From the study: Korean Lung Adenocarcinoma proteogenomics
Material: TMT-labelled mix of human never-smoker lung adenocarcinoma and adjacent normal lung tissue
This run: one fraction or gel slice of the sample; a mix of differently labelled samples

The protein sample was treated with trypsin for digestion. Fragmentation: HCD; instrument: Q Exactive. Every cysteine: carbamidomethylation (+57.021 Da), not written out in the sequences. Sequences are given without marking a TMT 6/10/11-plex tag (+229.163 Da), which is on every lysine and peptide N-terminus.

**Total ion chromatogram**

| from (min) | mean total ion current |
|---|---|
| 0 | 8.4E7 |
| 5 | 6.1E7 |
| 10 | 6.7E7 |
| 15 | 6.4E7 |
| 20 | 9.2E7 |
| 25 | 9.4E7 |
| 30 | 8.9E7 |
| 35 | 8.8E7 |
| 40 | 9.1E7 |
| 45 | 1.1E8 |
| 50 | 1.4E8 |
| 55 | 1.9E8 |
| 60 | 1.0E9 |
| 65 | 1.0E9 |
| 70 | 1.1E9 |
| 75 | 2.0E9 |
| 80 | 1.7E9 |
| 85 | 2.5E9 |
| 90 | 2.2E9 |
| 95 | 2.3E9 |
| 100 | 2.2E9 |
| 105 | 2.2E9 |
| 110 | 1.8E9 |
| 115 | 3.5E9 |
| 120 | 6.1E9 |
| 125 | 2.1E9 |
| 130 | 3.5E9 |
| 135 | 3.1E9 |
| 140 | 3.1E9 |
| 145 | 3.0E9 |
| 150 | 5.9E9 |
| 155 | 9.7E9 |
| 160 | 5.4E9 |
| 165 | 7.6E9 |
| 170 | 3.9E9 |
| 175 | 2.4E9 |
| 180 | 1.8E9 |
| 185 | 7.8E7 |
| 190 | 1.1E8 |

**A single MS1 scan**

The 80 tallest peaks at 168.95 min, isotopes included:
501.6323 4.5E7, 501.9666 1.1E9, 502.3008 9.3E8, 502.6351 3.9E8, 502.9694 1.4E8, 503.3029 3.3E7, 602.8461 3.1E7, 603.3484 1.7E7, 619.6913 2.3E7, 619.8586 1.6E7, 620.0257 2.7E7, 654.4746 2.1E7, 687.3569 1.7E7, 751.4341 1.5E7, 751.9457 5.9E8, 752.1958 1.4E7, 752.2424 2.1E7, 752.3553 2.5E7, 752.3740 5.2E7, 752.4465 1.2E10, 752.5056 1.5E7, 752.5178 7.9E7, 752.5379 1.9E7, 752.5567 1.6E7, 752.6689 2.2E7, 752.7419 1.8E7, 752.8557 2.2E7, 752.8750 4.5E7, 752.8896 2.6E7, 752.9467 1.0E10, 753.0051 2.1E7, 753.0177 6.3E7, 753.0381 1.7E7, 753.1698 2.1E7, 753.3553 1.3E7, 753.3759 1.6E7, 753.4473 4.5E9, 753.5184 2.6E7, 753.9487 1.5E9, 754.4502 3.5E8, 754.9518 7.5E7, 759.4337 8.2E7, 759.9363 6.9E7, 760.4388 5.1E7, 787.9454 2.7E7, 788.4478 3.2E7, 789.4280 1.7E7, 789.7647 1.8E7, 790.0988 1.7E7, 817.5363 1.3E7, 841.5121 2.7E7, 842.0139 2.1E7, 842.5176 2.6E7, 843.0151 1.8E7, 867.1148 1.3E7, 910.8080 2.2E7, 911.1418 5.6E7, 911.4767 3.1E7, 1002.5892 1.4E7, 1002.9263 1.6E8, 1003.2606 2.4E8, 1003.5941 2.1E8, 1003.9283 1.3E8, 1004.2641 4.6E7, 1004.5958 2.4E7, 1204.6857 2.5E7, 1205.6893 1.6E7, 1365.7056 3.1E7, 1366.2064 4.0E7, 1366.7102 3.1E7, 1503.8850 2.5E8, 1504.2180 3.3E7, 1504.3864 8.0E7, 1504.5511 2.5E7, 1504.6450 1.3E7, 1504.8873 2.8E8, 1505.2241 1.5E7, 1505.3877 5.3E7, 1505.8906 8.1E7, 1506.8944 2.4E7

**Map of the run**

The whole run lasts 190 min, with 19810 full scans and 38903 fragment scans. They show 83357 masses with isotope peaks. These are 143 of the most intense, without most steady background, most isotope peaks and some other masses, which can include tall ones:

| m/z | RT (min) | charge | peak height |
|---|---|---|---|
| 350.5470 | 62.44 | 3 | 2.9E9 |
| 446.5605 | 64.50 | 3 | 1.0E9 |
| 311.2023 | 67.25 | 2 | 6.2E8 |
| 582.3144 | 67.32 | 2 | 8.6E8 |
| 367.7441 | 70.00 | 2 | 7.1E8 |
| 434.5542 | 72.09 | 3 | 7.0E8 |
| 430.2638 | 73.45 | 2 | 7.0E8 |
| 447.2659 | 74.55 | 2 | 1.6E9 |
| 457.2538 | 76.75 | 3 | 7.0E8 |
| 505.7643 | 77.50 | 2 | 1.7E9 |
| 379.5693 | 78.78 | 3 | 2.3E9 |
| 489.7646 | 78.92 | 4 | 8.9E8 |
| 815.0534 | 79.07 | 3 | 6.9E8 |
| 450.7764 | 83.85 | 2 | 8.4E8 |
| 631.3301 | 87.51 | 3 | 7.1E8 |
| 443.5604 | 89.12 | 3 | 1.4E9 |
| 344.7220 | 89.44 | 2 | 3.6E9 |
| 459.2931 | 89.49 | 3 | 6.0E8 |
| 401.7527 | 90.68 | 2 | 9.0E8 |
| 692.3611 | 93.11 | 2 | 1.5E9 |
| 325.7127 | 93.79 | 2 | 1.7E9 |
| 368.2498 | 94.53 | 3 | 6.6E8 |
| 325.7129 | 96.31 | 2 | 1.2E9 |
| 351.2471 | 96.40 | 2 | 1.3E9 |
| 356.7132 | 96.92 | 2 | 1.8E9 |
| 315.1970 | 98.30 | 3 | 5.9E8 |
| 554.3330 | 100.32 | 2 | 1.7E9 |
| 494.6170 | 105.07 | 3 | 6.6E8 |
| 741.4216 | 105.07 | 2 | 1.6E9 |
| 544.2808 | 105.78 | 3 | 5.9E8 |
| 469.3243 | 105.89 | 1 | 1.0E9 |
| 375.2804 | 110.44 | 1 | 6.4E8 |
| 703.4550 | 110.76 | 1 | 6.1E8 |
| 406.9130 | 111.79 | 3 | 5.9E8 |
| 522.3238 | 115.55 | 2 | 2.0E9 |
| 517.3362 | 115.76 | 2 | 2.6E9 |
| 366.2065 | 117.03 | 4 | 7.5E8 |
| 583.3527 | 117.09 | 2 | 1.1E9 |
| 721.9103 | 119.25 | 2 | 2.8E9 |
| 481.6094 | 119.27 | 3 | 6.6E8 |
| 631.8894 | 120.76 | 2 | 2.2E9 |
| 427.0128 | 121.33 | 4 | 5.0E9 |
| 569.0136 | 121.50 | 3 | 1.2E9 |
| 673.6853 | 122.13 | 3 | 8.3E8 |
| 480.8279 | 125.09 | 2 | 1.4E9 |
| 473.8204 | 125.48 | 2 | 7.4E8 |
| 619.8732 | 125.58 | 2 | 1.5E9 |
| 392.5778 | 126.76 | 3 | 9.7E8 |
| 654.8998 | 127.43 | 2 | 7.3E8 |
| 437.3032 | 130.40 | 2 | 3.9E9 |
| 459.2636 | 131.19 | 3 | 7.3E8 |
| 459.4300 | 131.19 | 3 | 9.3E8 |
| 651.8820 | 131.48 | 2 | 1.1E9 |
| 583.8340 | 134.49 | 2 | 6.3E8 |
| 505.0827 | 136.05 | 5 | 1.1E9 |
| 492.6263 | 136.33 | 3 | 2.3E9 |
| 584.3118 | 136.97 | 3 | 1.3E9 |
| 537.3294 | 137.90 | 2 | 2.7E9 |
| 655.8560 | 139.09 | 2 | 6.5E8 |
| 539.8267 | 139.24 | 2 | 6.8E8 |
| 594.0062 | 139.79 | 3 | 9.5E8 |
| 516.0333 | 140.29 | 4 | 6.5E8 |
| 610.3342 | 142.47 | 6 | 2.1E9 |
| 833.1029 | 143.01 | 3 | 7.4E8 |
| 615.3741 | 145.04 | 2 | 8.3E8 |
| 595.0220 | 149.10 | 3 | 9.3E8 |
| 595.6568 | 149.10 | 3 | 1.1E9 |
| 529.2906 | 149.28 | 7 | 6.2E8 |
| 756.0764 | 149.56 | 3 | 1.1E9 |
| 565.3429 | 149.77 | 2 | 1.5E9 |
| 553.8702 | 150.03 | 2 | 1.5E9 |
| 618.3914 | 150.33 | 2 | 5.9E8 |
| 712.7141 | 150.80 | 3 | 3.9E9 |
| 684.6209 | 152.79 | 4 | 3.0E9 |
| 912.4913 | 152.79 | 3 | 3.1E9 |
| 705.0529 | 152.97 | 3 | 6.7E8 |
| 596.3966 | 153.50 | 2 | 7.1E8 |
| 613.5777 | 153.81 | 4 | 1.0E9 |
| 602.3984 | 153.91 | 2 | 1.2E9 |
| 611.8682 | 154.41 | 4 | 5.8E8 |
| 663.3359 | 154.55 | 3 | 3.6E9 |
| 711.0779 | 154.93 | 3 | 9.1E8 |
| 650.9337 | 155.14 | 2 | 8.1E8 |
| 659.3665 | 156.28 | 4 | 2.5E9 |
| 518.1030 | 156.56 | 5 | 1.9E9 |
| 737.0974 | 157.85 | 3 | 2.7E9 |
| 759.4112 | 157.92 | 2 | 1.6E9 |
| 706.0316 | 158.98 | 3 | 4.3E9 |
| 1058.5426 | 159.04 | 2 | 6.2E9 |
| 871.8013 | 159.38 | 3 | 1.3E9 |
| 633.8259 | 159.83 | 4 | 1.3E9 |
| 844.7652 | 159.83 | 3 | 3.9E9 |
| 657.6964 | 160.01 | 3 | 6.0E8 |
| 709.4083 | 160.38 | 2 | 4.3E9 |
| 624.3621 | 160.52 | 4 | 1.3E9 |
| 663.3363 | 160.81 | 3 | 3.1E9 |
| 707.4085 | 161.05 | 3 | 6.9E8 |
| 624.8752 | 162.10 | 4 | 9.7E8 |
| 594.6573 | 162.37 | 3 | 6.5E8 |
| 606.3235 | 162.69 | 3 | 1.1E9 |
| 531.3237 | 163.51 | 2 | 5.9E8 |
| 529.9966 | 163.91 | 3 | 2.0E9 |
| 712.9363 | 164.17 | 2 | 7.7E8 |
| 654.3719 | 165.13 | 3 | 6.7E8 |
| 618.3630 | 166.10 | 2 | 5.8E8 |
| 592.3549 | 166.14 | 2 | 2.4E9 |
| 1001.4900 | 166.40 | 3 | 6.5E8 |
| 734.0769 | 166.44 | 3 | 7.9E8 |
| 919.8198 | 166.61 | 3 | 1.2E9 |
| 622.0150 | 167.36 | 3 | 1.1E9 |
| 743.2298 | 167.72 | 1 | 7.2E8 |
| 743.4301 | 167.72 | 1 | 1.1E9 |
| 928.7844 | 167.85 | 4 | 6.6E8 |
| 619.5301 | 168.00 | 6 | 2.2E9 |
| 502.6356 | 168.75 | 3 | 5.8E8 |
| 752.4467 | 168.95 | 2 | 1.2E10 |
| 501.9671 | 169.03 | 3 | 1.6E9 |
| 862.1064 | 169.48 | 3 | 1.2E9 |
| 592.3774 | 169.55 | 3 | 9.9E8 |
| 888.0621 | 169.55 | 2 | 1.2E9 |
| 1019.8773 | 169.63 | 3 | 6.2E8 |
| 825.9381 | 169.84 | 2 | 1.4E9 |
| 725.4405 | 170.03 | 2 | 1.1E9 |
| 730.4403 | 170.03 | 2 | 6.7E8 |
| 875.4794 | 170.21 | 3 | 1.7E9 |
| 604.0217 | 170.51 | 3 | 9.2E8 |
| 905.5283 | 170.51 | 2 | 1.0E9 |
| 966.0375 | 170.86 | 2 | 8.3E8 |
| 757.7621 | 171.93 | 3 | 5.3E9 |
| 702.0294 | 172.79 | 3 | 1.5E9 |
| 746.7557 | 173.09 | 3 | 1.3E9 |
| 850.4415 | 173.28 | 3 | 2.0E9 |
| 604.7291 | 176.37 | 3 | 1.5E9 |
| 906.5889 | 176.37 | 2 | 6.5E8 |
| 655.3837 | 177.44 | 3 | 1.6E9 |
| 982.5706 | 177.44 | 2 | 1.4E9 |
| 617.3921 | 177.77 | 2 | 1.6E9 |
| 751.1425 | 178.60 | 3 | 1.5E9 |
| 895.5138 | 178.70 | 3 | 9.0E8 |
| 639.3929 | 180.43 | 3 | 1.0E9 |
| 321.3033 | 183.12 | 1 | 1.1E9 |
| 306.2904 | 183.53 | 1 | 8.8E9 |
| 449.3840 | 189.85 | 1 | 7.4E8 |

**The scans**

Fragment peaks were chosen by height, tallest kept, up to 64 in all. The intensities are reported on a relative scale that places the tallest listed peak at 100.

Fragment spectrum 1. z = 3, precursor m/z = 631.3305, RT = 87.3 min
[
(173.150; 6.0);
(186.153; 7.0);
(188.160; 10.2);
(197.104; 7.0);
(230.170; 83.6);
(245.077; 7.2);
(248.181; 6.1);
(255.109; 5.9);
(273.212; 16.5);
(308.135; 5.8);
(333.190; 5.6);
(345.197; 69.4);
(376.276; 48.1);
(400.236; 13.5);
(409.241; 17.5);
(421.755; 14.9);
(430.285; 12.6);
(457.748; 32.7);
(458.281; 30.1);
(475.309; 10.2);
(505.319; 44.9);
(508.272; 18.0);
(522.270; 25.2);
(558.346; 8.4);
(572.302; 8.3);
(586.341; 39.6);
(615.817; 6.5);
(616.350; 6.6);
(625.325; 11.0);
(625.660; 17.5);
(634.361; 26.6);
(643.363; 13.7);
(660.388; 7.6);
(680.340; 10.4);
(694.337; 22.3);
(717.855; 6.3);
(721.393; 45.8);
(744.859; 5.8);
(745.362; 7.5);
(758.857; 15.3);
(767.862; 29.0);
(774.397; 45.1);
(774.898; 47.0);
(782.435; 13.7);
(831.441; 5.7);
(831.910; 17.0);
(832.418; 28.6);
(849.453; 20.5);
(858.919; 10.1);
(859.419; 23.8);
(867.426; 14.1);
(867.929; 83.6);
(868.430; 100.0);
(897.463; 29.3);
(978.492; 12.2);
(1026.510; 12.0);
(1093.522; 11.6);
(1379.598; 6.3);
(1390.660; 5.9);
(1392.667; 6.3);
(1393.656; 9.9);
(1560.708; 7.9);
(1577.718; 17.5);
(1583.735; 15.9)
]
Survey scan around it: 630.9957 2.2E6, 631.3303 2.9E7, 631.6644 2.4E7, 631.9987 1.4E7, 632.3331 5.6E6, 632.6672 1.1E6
Possible sequences:
1) DLQGRDEQSEEK 99%
Source protein: Myosin-9 (MYH9, P35579)
Peak identities: 230.170 (whole tag) | 245.077 (int. DE) | 345.197 (b1) | 376.276 (y1) | 400.236 (b5^2) | 430.285 (a2) | 457.748 (b6^2) | 458.281 (b2) | 505.319 (y2) | 522.270 (b7^2) | 558.346 (a3) | 586.341 (b3) | 616.350 (y3-18) | 625.660 (precursor-17^3) | 634.361 (y3) | 643.363 (b4) | 694.337 (b10^2) | 717.855 (y10^2) | 721.393 (y4) | 758.857 (b11^2) | 774.397 (y11^2) | 774.898 (y11^2 isotope) | 782.435 (b5-17) | 831.441 (y5-18) | 832.418 (y5-17) | 849.453 (y5) | 897.463 (b6-17) | 978.492 (y6) | 1026.510 (b7-17) | 1093.522 (y7)

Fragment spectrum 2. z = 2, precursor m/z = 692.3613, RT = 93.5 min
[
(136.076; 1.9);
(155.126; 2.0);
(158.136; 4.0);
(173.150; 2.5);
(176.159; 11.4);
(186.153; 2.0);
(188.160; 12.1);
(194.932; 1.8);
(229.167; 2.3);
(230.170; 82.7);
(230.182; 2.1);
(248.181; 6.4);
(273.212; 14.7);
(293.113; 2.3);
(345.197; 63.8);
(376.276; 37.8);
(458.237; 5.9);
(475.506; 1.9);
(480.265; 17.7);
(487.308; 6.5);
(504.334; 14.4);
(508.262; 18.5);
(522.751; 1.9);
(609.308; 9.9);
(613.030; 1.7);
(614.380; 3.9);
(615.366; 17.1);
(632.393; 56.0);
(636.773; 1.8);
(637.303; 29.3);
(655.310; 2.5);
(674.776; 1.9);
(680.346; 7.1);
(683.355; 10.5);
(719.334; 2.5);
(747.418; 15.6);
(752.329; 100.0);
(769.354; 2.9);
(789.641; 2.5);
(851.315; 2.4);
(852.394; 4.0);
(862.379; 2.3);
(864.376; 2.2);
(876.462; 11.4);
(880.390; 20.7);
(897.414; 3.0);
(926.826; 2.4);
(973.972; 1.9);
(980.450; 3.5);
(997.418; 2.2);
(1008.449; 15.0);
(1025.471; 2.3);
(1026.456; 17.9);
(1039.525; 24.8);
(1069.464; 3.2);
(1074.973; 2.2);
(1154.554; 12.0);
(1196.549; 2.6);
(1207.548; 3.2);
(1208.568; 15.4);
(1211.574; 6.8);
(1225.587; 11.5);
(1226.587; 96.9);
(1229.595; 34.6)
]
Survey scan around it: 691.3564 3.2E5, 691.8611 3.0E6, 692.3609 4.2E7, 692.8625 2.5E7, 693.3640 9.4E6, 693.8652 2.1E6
Possible sequences:
1) DYEDQQK 99%
Source protein: Fibrinogen alpha chain (FGA, P02671)
Peak identities: 136.076 (Imm-Y) | 230.170 (whole tag) | 293.113 (int. YE) | 345.197 (b1) | 376.276 (y1) | 480.265 (a2) | 487.308 (y2-17) | 504.334 (y2) | 508.262 (b2) | 609.308 (a3) | 614.380 (y3-18) | 615.366 (y3-17) | 632.393 (y3) | 637.303 (b3) | 683.355 (precursor-18^2) | 747.418 (y4) | 752.329 (b4) | 852.394 (a5) | 862.379 (b5-18) | 876.462 (y5) | 880.390 (b5) | 980.450 (a6) | 1008.449 (b6) | 1039.525 (y6)

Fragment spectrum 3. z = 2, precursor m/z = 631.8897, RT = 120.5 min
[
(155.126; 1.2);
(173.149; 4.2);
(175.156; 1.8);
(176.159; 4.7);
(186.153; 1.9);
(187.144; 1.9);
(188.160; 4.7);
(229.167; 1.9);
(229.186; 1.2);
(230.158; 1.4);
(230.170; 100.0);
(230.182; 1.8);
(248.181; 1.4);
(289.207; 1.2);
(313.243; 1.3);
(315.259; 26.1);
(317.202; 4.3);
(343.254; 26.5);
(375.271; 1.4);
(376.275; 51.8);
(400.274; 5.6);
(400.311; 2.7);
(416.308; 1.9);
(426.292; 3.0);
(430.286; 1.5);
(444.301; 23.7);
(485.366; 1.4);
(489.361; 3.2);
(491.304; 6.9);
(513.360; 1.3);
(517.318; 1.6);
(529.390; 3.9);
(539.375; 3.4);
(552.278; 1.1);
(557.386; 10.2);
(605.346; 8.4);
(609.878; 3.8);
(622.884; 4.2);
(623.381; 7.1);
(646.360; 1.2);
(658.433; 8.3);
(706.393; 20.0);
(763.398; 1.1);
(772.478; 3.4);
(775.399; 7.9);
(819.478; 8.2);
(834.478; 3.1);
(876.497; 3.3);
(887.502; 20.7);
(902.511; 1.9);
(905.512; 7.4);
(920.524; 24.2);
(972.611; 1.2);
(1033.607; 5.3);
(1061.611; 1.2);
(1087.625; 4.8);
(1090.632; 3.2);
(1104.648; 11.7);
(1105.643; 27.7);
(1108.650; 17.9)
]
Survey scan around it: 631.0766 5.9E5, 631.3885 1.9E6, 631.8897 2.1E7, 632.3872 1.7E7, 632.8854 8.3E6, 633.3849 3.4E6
Possible sequences:
1) ITITNDK 50%
2) ITLTNDK 50%
I/L variants: identical fragment masses.
Source protein: Heat shock cognate 71 kDa protein (HSPA8, P11142) (or a close relative)
Peak identities for the leading candidate: 230.170 (whole tag) | 315.259 (a1) | 343.254 (b1) | 376.275 (y1) | 416.308 (a2) | 426.292 (b2-18) | 444.301 (b2) | 491.304 (y2) | 529.390 (a3) | 539.375 (b3-18) | 557.386 (b3) | 605.346 (y3) | 622.884 (precursor-18^2) | 623.381 (precursor-17^2) | 658.433 (b4) | 706.393 (y4) | 772.478 (b5) | 819.478 (y5) | 887.502 (b6) | 902.511 (y6-18) | 920.524 (y6)

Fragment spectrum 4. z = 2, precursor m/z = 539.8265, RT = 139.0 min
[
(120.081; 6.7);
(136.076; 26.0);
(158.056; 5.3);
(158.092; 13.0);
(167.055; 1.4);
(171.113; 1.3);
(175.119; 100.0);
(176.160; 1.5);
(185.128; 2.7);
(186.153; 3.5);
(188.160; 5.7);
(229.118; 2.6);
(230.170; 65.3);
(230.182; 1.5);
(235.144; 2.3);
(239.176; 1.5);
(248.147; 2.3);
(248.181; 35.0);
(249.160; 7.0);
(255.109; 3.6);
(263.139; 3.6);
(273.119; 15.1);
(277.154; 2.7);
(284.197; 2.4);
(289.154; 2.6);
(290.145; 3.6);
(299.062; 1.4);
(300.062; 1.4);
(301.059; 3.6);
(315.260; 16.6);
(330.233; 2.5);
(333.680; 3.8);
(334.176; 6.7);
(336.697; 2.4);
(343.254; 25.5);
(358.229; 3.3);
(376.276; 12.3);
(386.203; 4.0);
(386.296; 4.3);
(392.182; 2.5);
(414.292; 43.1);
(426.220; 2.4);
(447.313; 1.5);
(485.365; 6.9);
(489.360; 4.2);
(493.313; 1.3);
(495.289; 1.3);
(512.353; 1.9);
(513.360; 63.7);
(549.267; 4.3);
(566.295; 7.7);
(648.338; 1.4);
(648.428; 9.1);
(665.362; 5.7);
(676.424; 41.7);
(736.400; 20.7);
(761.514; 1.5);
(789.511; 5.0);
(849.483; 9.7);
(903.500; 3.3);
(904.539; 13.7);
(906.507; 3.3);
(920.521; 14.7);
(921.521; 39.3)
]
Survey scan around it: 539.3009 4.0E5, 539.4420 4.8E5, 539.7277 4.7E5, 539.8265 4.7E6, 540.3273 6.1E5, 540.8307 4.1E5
Possible sequences:
1) LAVYIDR 99%
Source protein: Prelamin-A/C (LMNA, P02545)
Peak identities: 136.076 (Imm-Y) | 158.092 (y1-17) | 171.113 (int. AV) | 175.119 (y1) | 229.118 (int. ID) | 230.170 (whole tag) | 235.144 (int. VY-28) | 249.160 (int. YI-28) | 263.139 (int. VY) | 273.119 (y2-17) | 277.154 (int. YI) | 290.145 (y2) | 315.260 (a1) | 334.176 (int. AVY) | 343.254 (b1) | 386.203 (y3-17) | 386.296 (a2) | 392.182 (int. YID) | 414.292 (b2) | 485.365 (a3) | 513.360 (b3) | 549.267 (y4-17) | 566.295 (y4) | 648.338 (y5-17) | 648.428 (a4) | 665.362 (y5) | 676.424 (b4) | 736.400 (y6) | 761.514 (a5) | 789.511 (b5) | 904.539 (b6)

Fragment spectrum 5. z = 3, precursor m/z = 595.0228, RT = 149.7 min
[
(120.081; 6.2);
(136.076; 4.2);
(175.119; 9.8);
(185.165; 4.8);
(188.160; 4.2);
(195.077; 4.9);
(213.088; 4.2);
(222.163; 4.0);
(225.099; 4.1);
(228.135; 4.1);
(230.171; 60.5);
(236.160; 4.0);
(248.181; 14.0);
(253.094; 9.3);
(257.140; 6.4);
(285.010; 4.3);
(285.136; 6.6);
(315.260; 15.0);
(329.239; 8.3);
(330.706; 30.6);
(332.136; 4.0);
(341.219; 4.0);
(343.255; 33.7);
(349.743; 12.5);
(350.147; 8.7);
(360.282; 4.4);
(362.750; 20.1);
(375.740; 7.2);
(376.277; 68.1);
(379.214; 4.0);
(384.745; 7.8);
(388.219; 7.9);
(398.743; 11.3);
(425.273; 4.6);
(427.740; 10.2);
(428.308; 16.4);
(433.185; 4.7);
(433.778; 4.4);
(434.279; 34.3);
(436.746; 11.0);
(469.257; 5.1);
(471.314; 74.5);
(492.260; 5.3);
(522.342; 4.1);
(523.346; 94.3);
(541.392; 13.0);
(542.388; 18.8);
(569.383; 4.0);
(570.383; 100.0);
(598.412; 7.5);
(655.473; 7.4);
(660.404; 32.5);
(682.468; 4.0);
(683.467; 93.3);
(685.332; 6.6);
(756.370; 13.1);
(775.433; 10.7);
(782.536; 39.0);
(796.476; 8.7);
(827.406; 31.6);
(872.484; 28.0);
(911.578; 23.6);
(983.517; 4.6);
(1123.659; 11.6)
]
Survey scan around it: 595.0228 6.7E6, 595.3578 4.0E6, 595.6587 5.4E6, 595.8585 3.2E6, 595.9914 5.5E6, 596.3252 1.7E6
Possible sequences:
1) IQVLVEPDHFK 99%
Source protein: Galectin-3 (LGALS3, P17931)
Peak identities: 120.081 (Imm-F) | 213.088 (int. PD) | 225.099 (int. DH-28) | 228.135 (int. QV) | 230.171 (whole tag) | 253.094 (int. DH) | 257.140 (int. HF-28) | 285.136 (int. HF) | 315.260 (a1) | 330.706 (y3^2) | 341.219 (int. QVL) | 343.255 (b1) | 350.147 (int. PDH) | 376.277 (y1) | 379.214 (y4-18^2) | 388.219 (y4^2) | 427.740 (y5-18^2) | 436.746 (y5^2) | 471.314 (b2) | 492.260 (y6-18^2) | 523.346 (y2) | 542.388 (a3) | 570.383 (b3) | 655.473 (a4) | 660.404 (y3) | 683.467 (b4) | 775.433 (y4) | 782.536 (b5) | 872.484 (y5) | 911.578 (b6) | 983.517 (y6-18) | 1123.659 (b8)

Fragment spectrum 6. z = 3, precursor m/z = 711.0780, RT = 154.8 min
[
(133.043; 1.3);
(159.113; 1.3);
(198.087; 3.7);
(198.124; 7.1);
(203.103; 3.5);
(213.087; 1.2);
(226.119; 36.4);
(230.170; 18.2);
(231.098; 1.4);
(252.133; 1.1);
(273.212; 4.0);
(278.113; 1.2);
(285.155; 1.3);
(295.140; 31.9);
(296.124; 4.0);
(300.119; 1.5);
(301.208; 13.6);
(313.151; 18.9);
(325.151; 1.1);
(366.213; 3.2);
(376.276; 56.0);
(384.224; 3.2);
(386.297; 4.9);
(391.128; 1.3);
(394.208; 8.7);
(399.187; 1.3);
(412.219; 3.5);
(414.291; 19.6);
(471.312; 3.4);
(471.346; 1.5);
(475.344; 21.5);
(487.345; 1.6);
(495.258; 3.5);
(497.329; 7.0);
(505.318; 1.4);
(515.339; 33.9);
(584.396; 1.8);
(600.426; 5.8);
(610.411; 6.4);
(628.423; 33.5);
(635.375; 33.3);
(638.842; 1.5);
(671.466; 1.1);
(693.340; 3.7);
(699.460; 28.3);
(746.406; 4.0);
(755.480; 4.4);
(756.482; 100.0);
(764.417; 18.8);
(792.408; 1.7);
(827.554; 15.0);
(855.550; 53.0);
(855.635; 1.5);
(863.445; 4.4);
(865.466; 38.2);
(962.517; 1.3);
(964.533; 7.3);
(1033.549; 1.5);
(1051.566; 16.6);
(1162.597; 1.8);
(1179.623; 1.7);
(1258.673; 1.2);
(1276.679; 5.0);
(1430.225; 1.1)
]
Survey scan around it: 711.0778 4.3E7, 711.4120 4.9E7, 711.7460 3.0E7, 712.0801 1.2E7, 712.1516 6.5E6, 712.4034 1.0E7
Possible sequences:
1) AITIAGVPQSVTECVK 99%
Source protein: Poly(rC)-binding protein 1 (PCBP1, Q15365)
Peak identities: 133.043 (Imm-C(cam)) | 198.124 (int. PQ-28) | 203.103 (int. TE-28) | 213.087 (int. TE-18) | 226.119 (int. PQ) | 230.170 (whole tag) | 231.098 (int. TE) | 273.212 (a1) | 295.140 (int. PQS-18) | 301.208 (b1) | 313.151 (int. PQS) | 376.276 (y1) | 386.297 (a2) | 391.128 (int. TEC) | 412.219 (int. VPQS) | 414.291 (b2) | 475.344 (y2) | 487.345 (a3) | 497.329 (b3-18) | 515.339 (b3) | 600.426 (a4) | 610.411 (b4-18) | 628.423 (b4) | 635.375 (y3) | 638.842 (y9^2) | 671.466 (a5) | 699.460 (b5) | 746.406 (y4-18) | 756.482 (b6) | 764.417 (y4) | 827.554 (a7) | 855.550 (b7) | 865.466 (y5) | 964.533 (y6) | 1033.549 (y7-18) | 1051.566 (y7) | 1162.597 (y8-17) | 1179.623 (y8) | 1258.673 (y9-18) | 1276.679 (y9)

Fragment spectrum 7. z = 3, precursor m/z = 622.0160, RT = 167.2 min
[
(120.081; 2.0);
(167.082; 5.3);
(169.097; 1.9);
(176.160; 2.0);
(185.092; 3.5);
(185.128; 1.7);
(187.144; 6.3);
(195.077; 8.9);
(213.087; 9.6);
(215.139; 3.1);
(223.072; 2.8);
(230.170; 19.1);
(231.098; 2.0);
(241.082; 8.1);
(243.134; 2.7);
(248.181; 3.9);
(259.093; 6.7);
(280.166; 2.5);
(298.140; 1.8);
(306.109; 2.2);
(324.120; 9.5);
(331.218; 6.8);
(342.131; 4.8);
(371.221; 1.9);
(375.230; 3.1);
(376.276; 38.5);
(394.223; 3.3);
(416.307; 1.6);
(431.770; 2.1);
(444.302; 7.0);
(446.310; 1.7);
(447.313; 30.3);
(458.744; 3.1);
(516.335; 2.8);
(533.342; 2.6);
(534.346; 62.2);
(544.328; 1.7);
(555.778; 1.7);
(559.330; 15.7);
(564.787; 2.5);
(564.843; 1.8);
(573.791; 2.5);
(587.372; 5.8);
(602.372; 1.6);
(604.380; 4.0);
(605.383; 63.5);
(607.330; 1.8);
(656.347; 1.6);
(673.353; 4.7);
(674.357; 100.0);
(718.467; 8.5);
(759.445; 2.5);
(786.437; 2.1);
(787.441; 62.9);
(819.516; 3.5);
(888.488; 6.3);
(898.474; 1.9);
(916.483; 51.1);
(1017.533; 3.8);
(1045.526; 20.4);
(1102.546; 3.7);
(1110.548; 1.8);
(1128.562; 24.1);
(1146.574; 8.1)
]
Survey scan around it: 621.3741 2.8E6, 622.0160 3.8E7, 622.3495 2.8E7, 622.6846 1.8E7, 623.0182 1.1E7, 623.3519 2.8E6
Possible sequences:
1) TIDDLEETLASAK 99%
Source protein: Isoform 2 of Tropomyosin beta chain (TPM2, P07951-2) (or a close relative)
Peak identities: 185.128 (int. LA) | 187.144 (int. TL-28) | 213.087 (int. ET-18) | 215.139 (int. TL) | 230.170 (whole tag) | 231.098 (int. ET) | 241.082 (int. EE-18) | 243.134 (int. LE) | 259.093 (int. EE) | 331.218 (b1) | 376.276 (y1) | 416.307 (a2) | 444.302 (b2) | 447.313 (y2) | 516.335 (y3-18) | 534.346 (y3) | 559.330 (b3) | 587.372 (y4-18) | 605.383 (y4) | 656.347 (b4-18) | 674.357 (b4) | 718.467 (y5) | 759.445 (a5) | 787.441 (b5) | 819.516 (y6) | 888.488 (a6) | 898.474 (b6-18) | 916.483 (b6) | 1017.533 (a7) | 1045.526 (b7) | 1128.562 (b8-18) | 1146.574 (b8)

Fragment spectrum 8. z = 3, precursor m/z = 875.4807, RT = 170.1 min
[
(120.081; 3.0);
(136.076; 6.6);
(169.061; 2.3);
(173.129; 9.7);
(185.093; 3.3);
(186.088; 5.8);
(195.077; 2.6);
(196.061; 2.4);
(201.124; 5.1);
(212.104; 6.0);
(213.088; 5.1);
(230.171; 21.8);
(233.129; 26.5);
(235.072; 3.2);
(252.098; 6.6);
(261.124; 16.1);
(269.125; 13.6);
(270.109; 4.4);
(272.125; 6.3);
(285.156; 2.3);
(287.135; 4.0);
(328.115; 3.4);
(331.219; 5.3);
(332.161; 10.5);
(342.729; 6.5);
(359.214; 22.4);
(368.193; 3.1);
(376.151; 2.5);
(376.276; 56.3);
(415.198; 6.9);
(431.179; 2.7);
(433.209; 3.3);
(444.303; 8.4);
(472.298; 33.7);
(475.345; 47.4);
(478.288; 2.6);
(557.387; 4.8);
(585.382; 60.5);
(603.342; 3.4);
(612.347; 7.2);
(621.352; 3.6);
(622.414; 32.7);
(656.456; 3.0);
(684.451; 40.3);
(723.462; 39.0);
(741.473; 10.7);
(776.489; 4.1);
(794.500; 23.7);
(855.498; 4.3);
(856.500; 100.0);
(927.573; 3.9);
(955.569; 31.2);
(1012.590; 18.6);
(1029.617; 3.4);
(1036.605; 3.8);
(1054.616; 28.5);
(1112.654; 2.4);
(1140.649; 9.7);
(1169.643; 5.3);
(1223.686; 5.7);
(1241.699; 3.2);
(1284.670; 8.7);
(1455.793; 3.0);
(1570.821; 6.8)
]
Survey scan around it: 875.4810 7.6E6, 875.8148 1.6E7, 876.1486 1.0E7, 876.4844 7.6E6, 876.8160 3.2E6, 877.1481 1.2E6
Possible sequences:
1) EILVGDVGQTVDDPYATFVK 99%
Source protein: Cofilin-1 (CFL1, P23528)
Peak identities: 120.081 (Imm-F) | 136.076 (Imm-Y) | 173.129 (int. TV-28) | 185.093 (int. DP-28) | 186.088 (int. GQ) | 201.124 (int. TV) | 213.088 (int. DP) | 230.171 (whole tag) | 233.129 (int. PY-28) | 261.124 (int. PY) | 269.125 (int. GQT-18) | 272.125 (int. VGD) | 285.156 (int. VGQ) | 287.135 (int. GQT) | 328.115 (int. DDP) | 331.219 (a1) | 332.161 (int. PYA) | 359.214 (b1) | 376.151 (int. DPY) | 376.276 (y1) | 431.179 (int. TVDD) | 433.209 (int. PYAT) | 444.303 (a2) | 472.298 (b2) | 475.345 (y2) | 557.387 (a3) | 585.382 (b3) | 622.414 (y3) | 656.456 (a4) | 684.451 (b4) | 723.462 (y4) | 741.473 (b5) | 776.489 (y5-18) | 794.500 (y5) | 856.500 (b6) | 927.573 (a7) | 955.569 (b7) | 1012.590 (b8) | 1036.605 (y7-18) | 1054.616 (y7) | 1112.654 (a9) | 1140.649 (b9) | 1169.643 (y8) | 1223.686 (b10-18) | 1241.699 (b10) | 1284.670 (y9) | 1455.793 (b12) | 1570.821 (b13)

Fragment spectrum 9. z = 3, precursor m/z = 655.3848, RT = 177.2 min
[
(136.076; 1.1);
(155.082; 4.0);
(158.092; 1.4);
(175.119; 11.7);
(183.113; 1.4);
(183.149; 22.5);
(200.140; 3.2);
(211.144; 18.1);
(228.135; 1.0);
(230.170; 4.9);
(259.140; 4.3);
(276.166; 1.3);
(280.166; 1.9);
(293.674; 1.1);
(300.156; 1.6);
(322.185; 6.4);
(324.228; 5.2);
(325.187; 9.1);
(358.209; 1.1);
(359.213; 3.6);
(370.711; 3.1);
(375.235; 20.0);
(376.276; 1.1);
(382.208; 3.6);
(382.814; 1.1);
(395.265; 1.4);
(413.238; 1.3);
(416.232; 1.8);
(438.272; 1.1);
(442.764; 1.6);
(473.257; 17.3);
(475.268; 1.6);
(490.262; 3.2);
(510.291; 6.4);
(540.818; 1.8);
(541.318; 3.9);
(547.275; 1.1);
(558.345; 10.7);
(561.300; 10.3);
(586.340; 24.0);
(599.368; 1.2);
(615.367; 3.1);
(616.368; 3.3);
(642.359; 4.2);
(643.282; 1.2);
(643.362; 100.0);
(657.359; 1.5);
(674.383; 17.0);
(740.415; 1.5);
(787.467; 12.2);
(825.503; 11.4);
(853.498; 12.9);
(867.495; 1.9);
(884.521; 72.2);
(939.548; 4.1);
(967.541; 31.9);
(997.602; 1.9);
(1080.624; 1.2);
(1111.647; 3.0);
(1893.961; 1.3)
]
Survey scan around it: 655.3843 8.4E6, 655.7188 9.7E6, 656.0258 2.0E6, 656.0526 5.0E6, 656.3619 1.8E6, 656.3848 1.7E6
Possible sequences:
1) EGGLGPLNIPLLADVTR 99%
Source protein: Peroxiredoxin-2 (PRDX2, P32119)
Peak identities: 155.082 (int. GP) | 158.092 (y1-17) | 175.119 (y1) | 183.149 (int. PL-28) | 200.140 (int. LN-28) | 211.144 (int. PL) | 228.135 (int. LN) | 230.170 (whole tag) | 259.140 (y2-17) | 276.166 (y2) | 300.156 (int. LAD) | 324.228 (int. IPL) | 325.187 (int. PLN) | 358.209 (y3-17) | 359.213 (b1) | 375.235 (y3) | 382.208 (int. GPLN) | 395.265 (int. PLLA) | 413.238 (int. LLAD) | 416.232 (b2) | 438.272 (int. PLNI) | 442.764 (y8^2) | 473.257 (b3) | 490.262 (y4) | 510.291 (int. PLLAD) | 558.345 (a4) | 561.300 (y5) | 586.340 (b4) | 615.367 (a5) | 643.362 (b5) | 657.359 (y6-17) | 674.383 (y6) | 740.415 (b6) | 787.467 (y7) | 825.503 (a7) | 853.498 (b7) | 867.495 (y8-17) | 884.521 (y8) | 939.548 (a8) | 967.541 (b8) | 997.602 (y9) | 1080.624 (b9) | 1111.647 (y10)

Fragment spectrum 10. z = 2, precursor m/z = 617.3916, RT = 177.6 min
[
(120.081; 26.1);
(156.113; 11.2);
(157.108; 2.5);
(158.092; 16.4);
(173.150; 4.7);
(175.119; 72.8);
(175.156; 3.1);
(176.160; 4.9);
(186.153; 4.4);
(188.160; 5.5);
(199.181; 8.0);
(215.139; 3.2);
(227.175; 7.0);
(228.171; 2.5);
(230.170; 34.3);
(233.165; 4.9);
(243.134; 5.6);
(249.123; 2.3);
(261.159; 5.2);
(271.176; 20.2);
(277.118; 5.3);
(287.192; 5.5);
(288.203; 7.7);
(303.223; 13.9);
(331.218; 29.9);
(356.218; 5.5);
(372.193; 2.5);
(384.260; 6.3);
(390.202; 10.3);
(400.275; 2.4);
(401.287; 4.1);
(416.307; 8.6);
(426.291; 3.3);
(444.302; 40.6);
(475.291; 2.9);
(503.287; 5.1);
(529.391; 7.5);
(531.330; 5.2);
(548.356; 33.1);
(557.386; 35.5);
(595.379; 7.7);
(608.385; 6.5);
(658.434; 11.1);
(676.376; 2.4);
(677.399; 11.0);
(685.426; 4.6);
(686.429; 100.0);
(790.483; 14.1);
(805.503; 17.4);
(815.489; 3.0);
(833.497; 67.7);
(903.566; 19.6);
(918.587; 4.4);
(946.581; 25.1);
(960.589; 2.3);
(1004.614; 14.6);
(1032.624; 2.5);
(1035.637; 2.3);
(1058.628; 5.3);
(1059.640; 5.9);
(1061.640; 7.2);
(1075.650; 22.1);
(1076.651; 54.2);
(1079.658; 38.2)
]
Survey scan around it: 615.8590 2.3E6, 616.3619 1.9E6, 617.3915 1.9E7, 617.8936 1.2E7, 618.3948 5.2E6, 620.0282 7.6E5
Possible sequences:
1) TLIEFLLR 99%
Source protein: Cytosol aminopeptidase (LAP3, P28838)
Peak identities: 120.081 (Imm-F) | 157.108 (y1-18) | 158.092 (y1-17) | 175.119 (y1) | 199.181 (int. LI-28) | 215.139 (int. IE-28) | 227.175 (int. LI) | 230.170 (whole tag) | 233.165 (int. FL-28) | 243.134 (int. IE) | 249.123 (int. EF-28) | 261.159 (int. FL) | 271.176 (y2-17) | 277.118 (int. EF) | 288.203 (y2) | 303.223 (a1) | 331.218 (b1) | 356.218 (int. LIE) | 372.193 (int. IEF-18) | 384.260 (y3-17) | 390.202 (int. IEF) | 401.287 (y3) | 416.307 (a2) | 426.291 (b2-18) | 444.302 (b2) | 503.287 (int. LIEF) | 529.391 (a3) | 531.330 (y4-17) | 548.356 (y4) | 557.386 (b3) | 608.385 (precursor-18^2) | 658.434 (a4) | 677.399 (y5) | 686.429 (b4) | 790.483 (y6) | 805.503 (a5) | 815.489 (b5-18) | 833.497 (b5) | 903.566 (y7) | 918.587 (a6) | 946.581 (b6)

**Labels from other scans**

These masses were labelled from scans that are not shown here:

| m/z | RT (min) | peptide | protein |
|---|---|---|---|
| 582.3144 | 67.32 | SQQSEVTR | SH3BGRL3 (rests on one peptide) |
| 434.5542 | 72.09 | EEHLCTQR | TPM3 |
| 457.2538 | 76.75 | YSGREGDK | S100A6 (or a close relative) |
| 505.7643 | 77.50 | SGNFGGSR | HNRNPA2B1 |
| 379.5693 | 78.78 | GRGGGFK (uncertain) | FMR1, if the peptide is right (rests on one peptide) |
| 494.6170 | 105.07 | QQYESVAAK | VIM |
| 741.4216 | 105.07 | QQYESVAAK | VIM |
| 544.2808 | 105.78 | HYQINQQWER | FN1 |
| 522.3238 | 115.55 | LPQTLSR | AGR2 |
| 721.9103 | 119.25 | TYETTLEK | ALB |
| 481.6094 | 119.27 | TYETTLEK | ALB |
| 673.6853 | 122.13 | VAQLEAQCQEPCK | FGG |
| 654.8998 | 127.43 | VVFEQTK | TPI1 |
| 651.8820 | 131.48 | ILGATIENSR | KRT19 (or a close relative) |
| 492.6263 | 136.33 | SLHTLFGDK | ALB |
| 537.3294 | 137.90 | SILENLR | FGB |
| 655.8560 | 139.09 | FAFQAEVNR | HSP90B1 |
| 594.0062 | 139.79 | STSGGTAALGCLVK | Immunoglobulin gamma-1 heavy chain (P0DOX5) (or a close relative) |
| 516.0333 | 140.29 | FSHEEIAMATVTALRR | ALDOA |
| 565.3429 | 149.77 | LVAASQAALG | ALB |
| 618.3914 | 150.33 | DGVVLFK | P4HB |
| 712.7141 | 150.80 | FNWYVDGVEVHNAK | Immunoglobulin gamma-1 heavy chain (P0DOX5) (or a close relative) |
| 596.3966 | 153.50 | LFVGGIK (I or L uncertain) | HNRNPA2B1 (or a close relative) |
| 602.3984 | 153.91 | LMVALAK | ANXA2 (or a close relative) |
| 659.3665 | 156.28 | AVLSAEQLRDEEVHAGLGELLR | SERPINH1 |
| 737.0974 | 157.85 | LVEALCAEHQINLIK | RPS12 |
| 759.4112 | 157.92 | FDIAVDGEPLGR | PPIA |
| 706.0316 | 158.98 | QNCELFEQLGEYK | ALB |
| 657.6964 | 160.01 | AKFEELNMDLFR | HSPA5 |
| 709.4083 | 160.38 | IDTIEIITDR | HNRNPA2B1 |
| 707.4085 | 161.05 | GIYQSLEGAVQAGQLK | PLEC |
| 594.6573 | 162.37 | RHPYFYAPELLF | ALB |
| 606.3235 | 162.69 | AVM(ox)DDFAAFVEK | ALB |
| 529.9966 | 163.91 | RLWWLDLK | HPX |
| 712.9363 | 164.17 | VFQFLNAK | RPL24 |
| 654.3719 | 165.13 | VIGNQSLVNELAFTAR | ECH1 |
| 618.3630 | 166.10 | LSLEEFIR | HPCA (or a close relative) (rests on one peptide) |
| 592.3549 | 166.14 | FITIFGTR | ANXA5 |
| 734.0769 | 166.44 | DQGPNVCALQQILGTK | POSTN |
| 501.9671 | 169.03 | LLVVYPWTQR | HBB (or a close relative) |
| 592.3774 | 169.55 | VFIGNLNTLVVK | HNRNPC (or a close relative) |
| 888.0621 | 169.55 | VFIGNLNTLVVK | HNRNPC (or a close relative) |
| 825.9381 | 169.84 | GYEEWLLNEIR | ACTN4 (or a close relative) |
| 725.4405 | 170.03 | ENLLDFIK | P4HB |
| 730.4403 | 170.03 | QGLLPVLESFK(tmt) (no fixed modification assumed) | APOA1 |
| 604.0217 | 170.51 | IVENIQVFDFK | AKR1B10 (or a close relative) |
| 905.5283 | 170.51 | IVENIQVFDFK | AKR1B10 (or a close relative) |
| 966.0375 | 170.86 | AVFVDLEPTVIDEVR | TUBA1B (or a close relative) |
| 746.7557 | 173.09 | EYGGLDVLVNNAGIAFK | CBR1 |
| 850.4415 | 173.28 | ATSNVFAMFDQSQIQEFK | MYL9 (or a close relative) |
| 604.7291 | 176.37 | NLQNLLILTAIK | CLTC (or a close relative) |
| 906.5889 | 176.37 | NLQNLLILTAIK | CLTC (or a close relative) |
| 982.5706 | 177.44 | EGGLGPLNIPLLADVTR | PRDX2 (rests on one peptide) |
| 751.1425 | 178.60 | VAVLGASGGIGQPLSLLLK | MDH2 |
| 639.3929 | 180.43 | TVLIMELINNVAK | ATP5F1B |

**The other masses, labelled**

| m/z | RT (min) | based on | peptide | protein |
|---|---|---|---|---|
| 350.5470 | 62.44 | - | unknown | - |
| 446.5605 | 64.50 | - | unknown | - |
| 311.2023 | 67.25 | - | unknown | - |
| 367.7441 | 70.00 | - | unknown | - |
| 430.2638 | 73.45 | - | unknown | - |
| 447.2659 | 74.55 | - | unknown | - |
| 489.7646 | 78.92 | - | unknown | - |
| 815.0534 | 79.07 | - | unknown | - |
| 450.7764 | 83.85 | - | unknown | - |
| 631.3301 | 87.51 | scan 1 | DLQGRDEQSEEK | MYH9 |
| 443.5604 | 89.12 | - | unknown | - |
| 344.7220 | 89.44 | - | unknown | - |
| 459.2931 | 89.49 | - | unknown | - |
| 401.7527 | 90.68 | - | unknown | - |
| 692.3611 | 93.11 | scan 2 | DYEDQQK | FGA |
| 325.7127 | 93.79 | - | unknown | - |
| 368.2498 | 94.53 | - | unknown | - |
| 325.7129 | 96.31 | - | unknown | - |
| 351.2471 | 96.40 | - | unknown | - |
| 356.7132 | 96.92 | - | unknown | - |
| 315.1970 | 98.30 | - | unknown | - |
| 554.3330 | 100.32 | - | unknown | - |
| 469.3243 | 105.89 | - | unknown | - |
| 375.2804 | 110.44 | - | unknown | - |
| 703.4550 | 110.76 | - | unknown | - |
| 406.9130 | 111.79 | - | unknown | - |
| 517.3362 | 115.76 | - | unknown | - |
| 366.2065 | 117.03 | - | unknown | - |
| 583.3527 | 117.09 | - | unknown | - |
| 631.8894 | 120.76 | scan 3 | ITITNDK (I or L uncertain) | HSPA8 (or a close relative) |
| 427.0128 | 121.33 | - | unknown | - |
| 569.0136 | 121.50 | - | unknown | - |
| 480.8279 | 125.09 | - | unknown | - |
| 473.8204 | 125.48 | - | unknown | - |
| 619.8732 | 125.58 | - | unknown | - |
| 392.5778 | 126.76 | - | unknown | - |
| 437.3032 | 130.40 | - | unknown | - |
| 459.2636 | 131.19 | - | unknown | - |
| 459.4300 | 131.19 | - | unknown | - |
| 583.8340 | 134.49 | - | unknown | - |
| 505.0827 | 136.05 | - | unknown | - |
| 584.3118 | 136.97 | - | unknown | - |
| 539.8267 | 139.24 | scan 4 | LAVYIDR | LMNA |
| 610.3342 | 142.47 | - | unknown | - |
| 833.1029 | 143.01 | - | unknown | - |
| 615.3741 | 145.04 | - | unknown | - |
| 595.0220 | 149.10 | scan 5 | IQVLVEPDHFK | LGALS3 |
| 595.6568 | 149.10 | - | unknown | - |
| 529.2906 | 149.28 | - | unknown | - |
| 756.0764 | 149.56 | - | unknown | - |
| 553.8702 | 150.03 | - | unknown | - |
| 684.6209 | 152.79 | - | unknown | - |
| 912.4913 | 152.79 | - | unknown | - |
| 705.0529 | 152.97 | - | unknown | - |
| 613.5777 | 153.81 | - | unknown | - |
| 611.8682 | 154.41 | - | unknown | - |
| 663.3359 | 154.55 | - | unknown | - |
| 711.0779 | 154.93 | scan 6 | AITIAGVPQSVTECVK | PCBP1 |
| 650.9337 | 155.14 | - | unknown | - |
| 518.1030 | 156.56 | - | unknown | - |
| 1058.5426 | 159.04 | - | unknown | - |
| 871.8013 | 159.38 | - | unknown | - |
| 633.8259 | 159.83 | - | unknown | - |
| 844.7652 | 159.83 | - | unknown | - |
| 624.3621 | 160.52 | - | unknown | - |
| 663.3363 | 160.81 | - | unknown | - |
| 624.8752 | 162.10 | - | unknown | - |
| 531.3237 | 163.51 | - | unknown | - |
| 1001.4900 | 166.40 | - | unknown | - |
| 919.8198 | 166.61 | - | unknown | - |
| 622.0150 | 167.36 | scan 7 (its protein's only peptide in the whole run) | TIDDLEETLASAK | TPM2 (or a close relative) (rests on one peptide) |
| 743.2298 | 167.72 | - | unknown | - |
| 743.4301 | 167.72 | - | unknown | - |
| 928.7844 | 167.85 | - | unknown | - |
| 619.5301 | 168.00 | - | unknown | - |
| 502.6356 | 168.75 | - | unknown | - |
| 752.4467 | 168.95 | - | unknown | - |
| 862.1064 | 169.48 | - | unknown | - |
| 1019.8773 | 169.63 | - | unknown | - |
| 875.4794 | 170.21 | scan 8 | EILVGDVGQTVDDPYATFVK | CFL1 |
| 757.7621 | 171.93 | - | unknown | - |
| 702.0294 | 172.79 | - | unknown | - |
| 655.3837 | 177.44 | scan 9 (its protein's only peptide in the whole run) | EGGLGPLNIPLLADVTR | PRDX2 (rests on one peptide) |
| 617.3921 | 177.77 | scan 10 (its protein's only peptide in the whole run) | TLIEFLLR | LAP3 (rests on one peptide) |
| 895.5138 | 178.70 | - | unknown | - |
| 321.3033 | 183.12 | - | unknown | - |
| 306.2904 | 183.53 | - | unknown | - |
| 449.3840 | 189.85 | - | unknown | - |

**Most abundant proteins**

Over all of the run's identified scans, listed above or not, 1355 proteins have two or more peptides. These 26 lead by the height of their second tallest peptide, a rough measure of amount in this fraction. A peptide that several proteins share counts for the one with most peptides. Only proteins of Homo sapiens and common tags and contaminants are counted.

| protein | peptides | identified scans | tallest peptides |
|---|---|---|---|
| Albumin (ALB, P02768) | 68 | 130 | 6.1E9 2.8E9 2.3E9 |
| Heat shock cognate 71 kDa protein (HSPA8, P11142) | 13 | 37 | 2.2E9 1.9E9 3.5E8 |
| Heterogeneous nuclear ribonucleoproteins A2/B1 (HNRNPA2B1, P22626) | 7 | 15 | 4.3E9 1.7E9 7.1E8 |
| Immunoglobulin gamma-1 heavy chain (P0DOX5) | 13 | 32 | 3.9E9 9.7E8 9.5E8 |
| Protein disulfide-isomerase (P4HB, P07237) | 10 | 22 | 1.1E9 5.9E8 5.1E8 |
| Triosephosphate isomerase (TPI1, P60174) | 8 | 12 | 7.3E8 5.6E8 3.0E7 |
| Anterior gradient protein 2 homolog (AGR2, O95994) | 6 | 11 | 2.0E9 5.6E8 1.5E8 |
| Prelamin-A/C (LMNA, P02545) | 16 | 26 | 6.8E8 5.3E8 4.8E8 |
| Clathrin heavy chain 1 (CLTC, Q00610) | 17 | 26 | 1.5E9 5.2E8 3.2E8 |
| Fibronectin (FN1, P02751) | 31 | 39 | 5.9E8 5.0E8 1.5E8 |
| Isoform 2 of Tropomyosin alpha-3 chain (TPM3, P06753-2) | 8 | 19 | 7.0E8 4.9E8 4.0E8 |
| Pyruvate kinase PKM (PKM, P14618) | 18 | 32 | 2.4E9 4.8E8 5.3E7 |
| Peptidyl-prolyl cis-trans isomerase A (PPIA, P62937) | 5 | 6 | 1.6E9 4.4E8 3.4E7 |
| Vimentin (VIM, P08670) | 33 | 43 | 1.6E9 4.2E8 3.5E8 |
| Galectin-3 (LGALS3, P17931) | 7 | 14 | 9.3E8 4.2E8 3.5E8 |
| Spectrin alpha chain, non-erythrocytic 1 (SPTAN1, Q13813) | 20 | 25 | 4.8E8 4.1E8 6.5E7 |
| Periostin (POSTN, Q15063) | 9 | 15 | 7.9E8 4.1E8 1.3E8 |
| Annexin A2 (ANXA2, P07355) | 16 | 40 | 1.2E9 3.7E8 2.2E7 |
| Complement C3 (C3, P01024) | 20 | 27 | 5.4E8 3.7E8 2.5E8 |
| Hemopexin (HPX, P02790) | 5 | 14 | 2.0E9 3.4E8 3.2E7 |
| Fibrinogen alpha chain (FGA, P02671) | 17 | 36 | 1.5E9 3.0E8 1.3E8 |
| Serotransferrin (TF, P02787) | 11 | 22 | 4.7E8 2.9E8 6.3E7 |
| Heat shock protein beta-1 (HSPB1, P04792) | 6 | 11 | 5.1E8 2.9E8 7.8E6 |
| Phosphoglycerate kinase 1 (PGK1, P00558) | 9 | 13 | 3.3E8 2.7E8 5.6E7 |
| Filamin-A (FLNA, P21333) | 30 | 48 | 5.6E8 2.6E8 2.3E8 |
| Plectin (PLEC, Q15149) | 47 | 55 | 6.9E8 2.5E8 2.3E8 |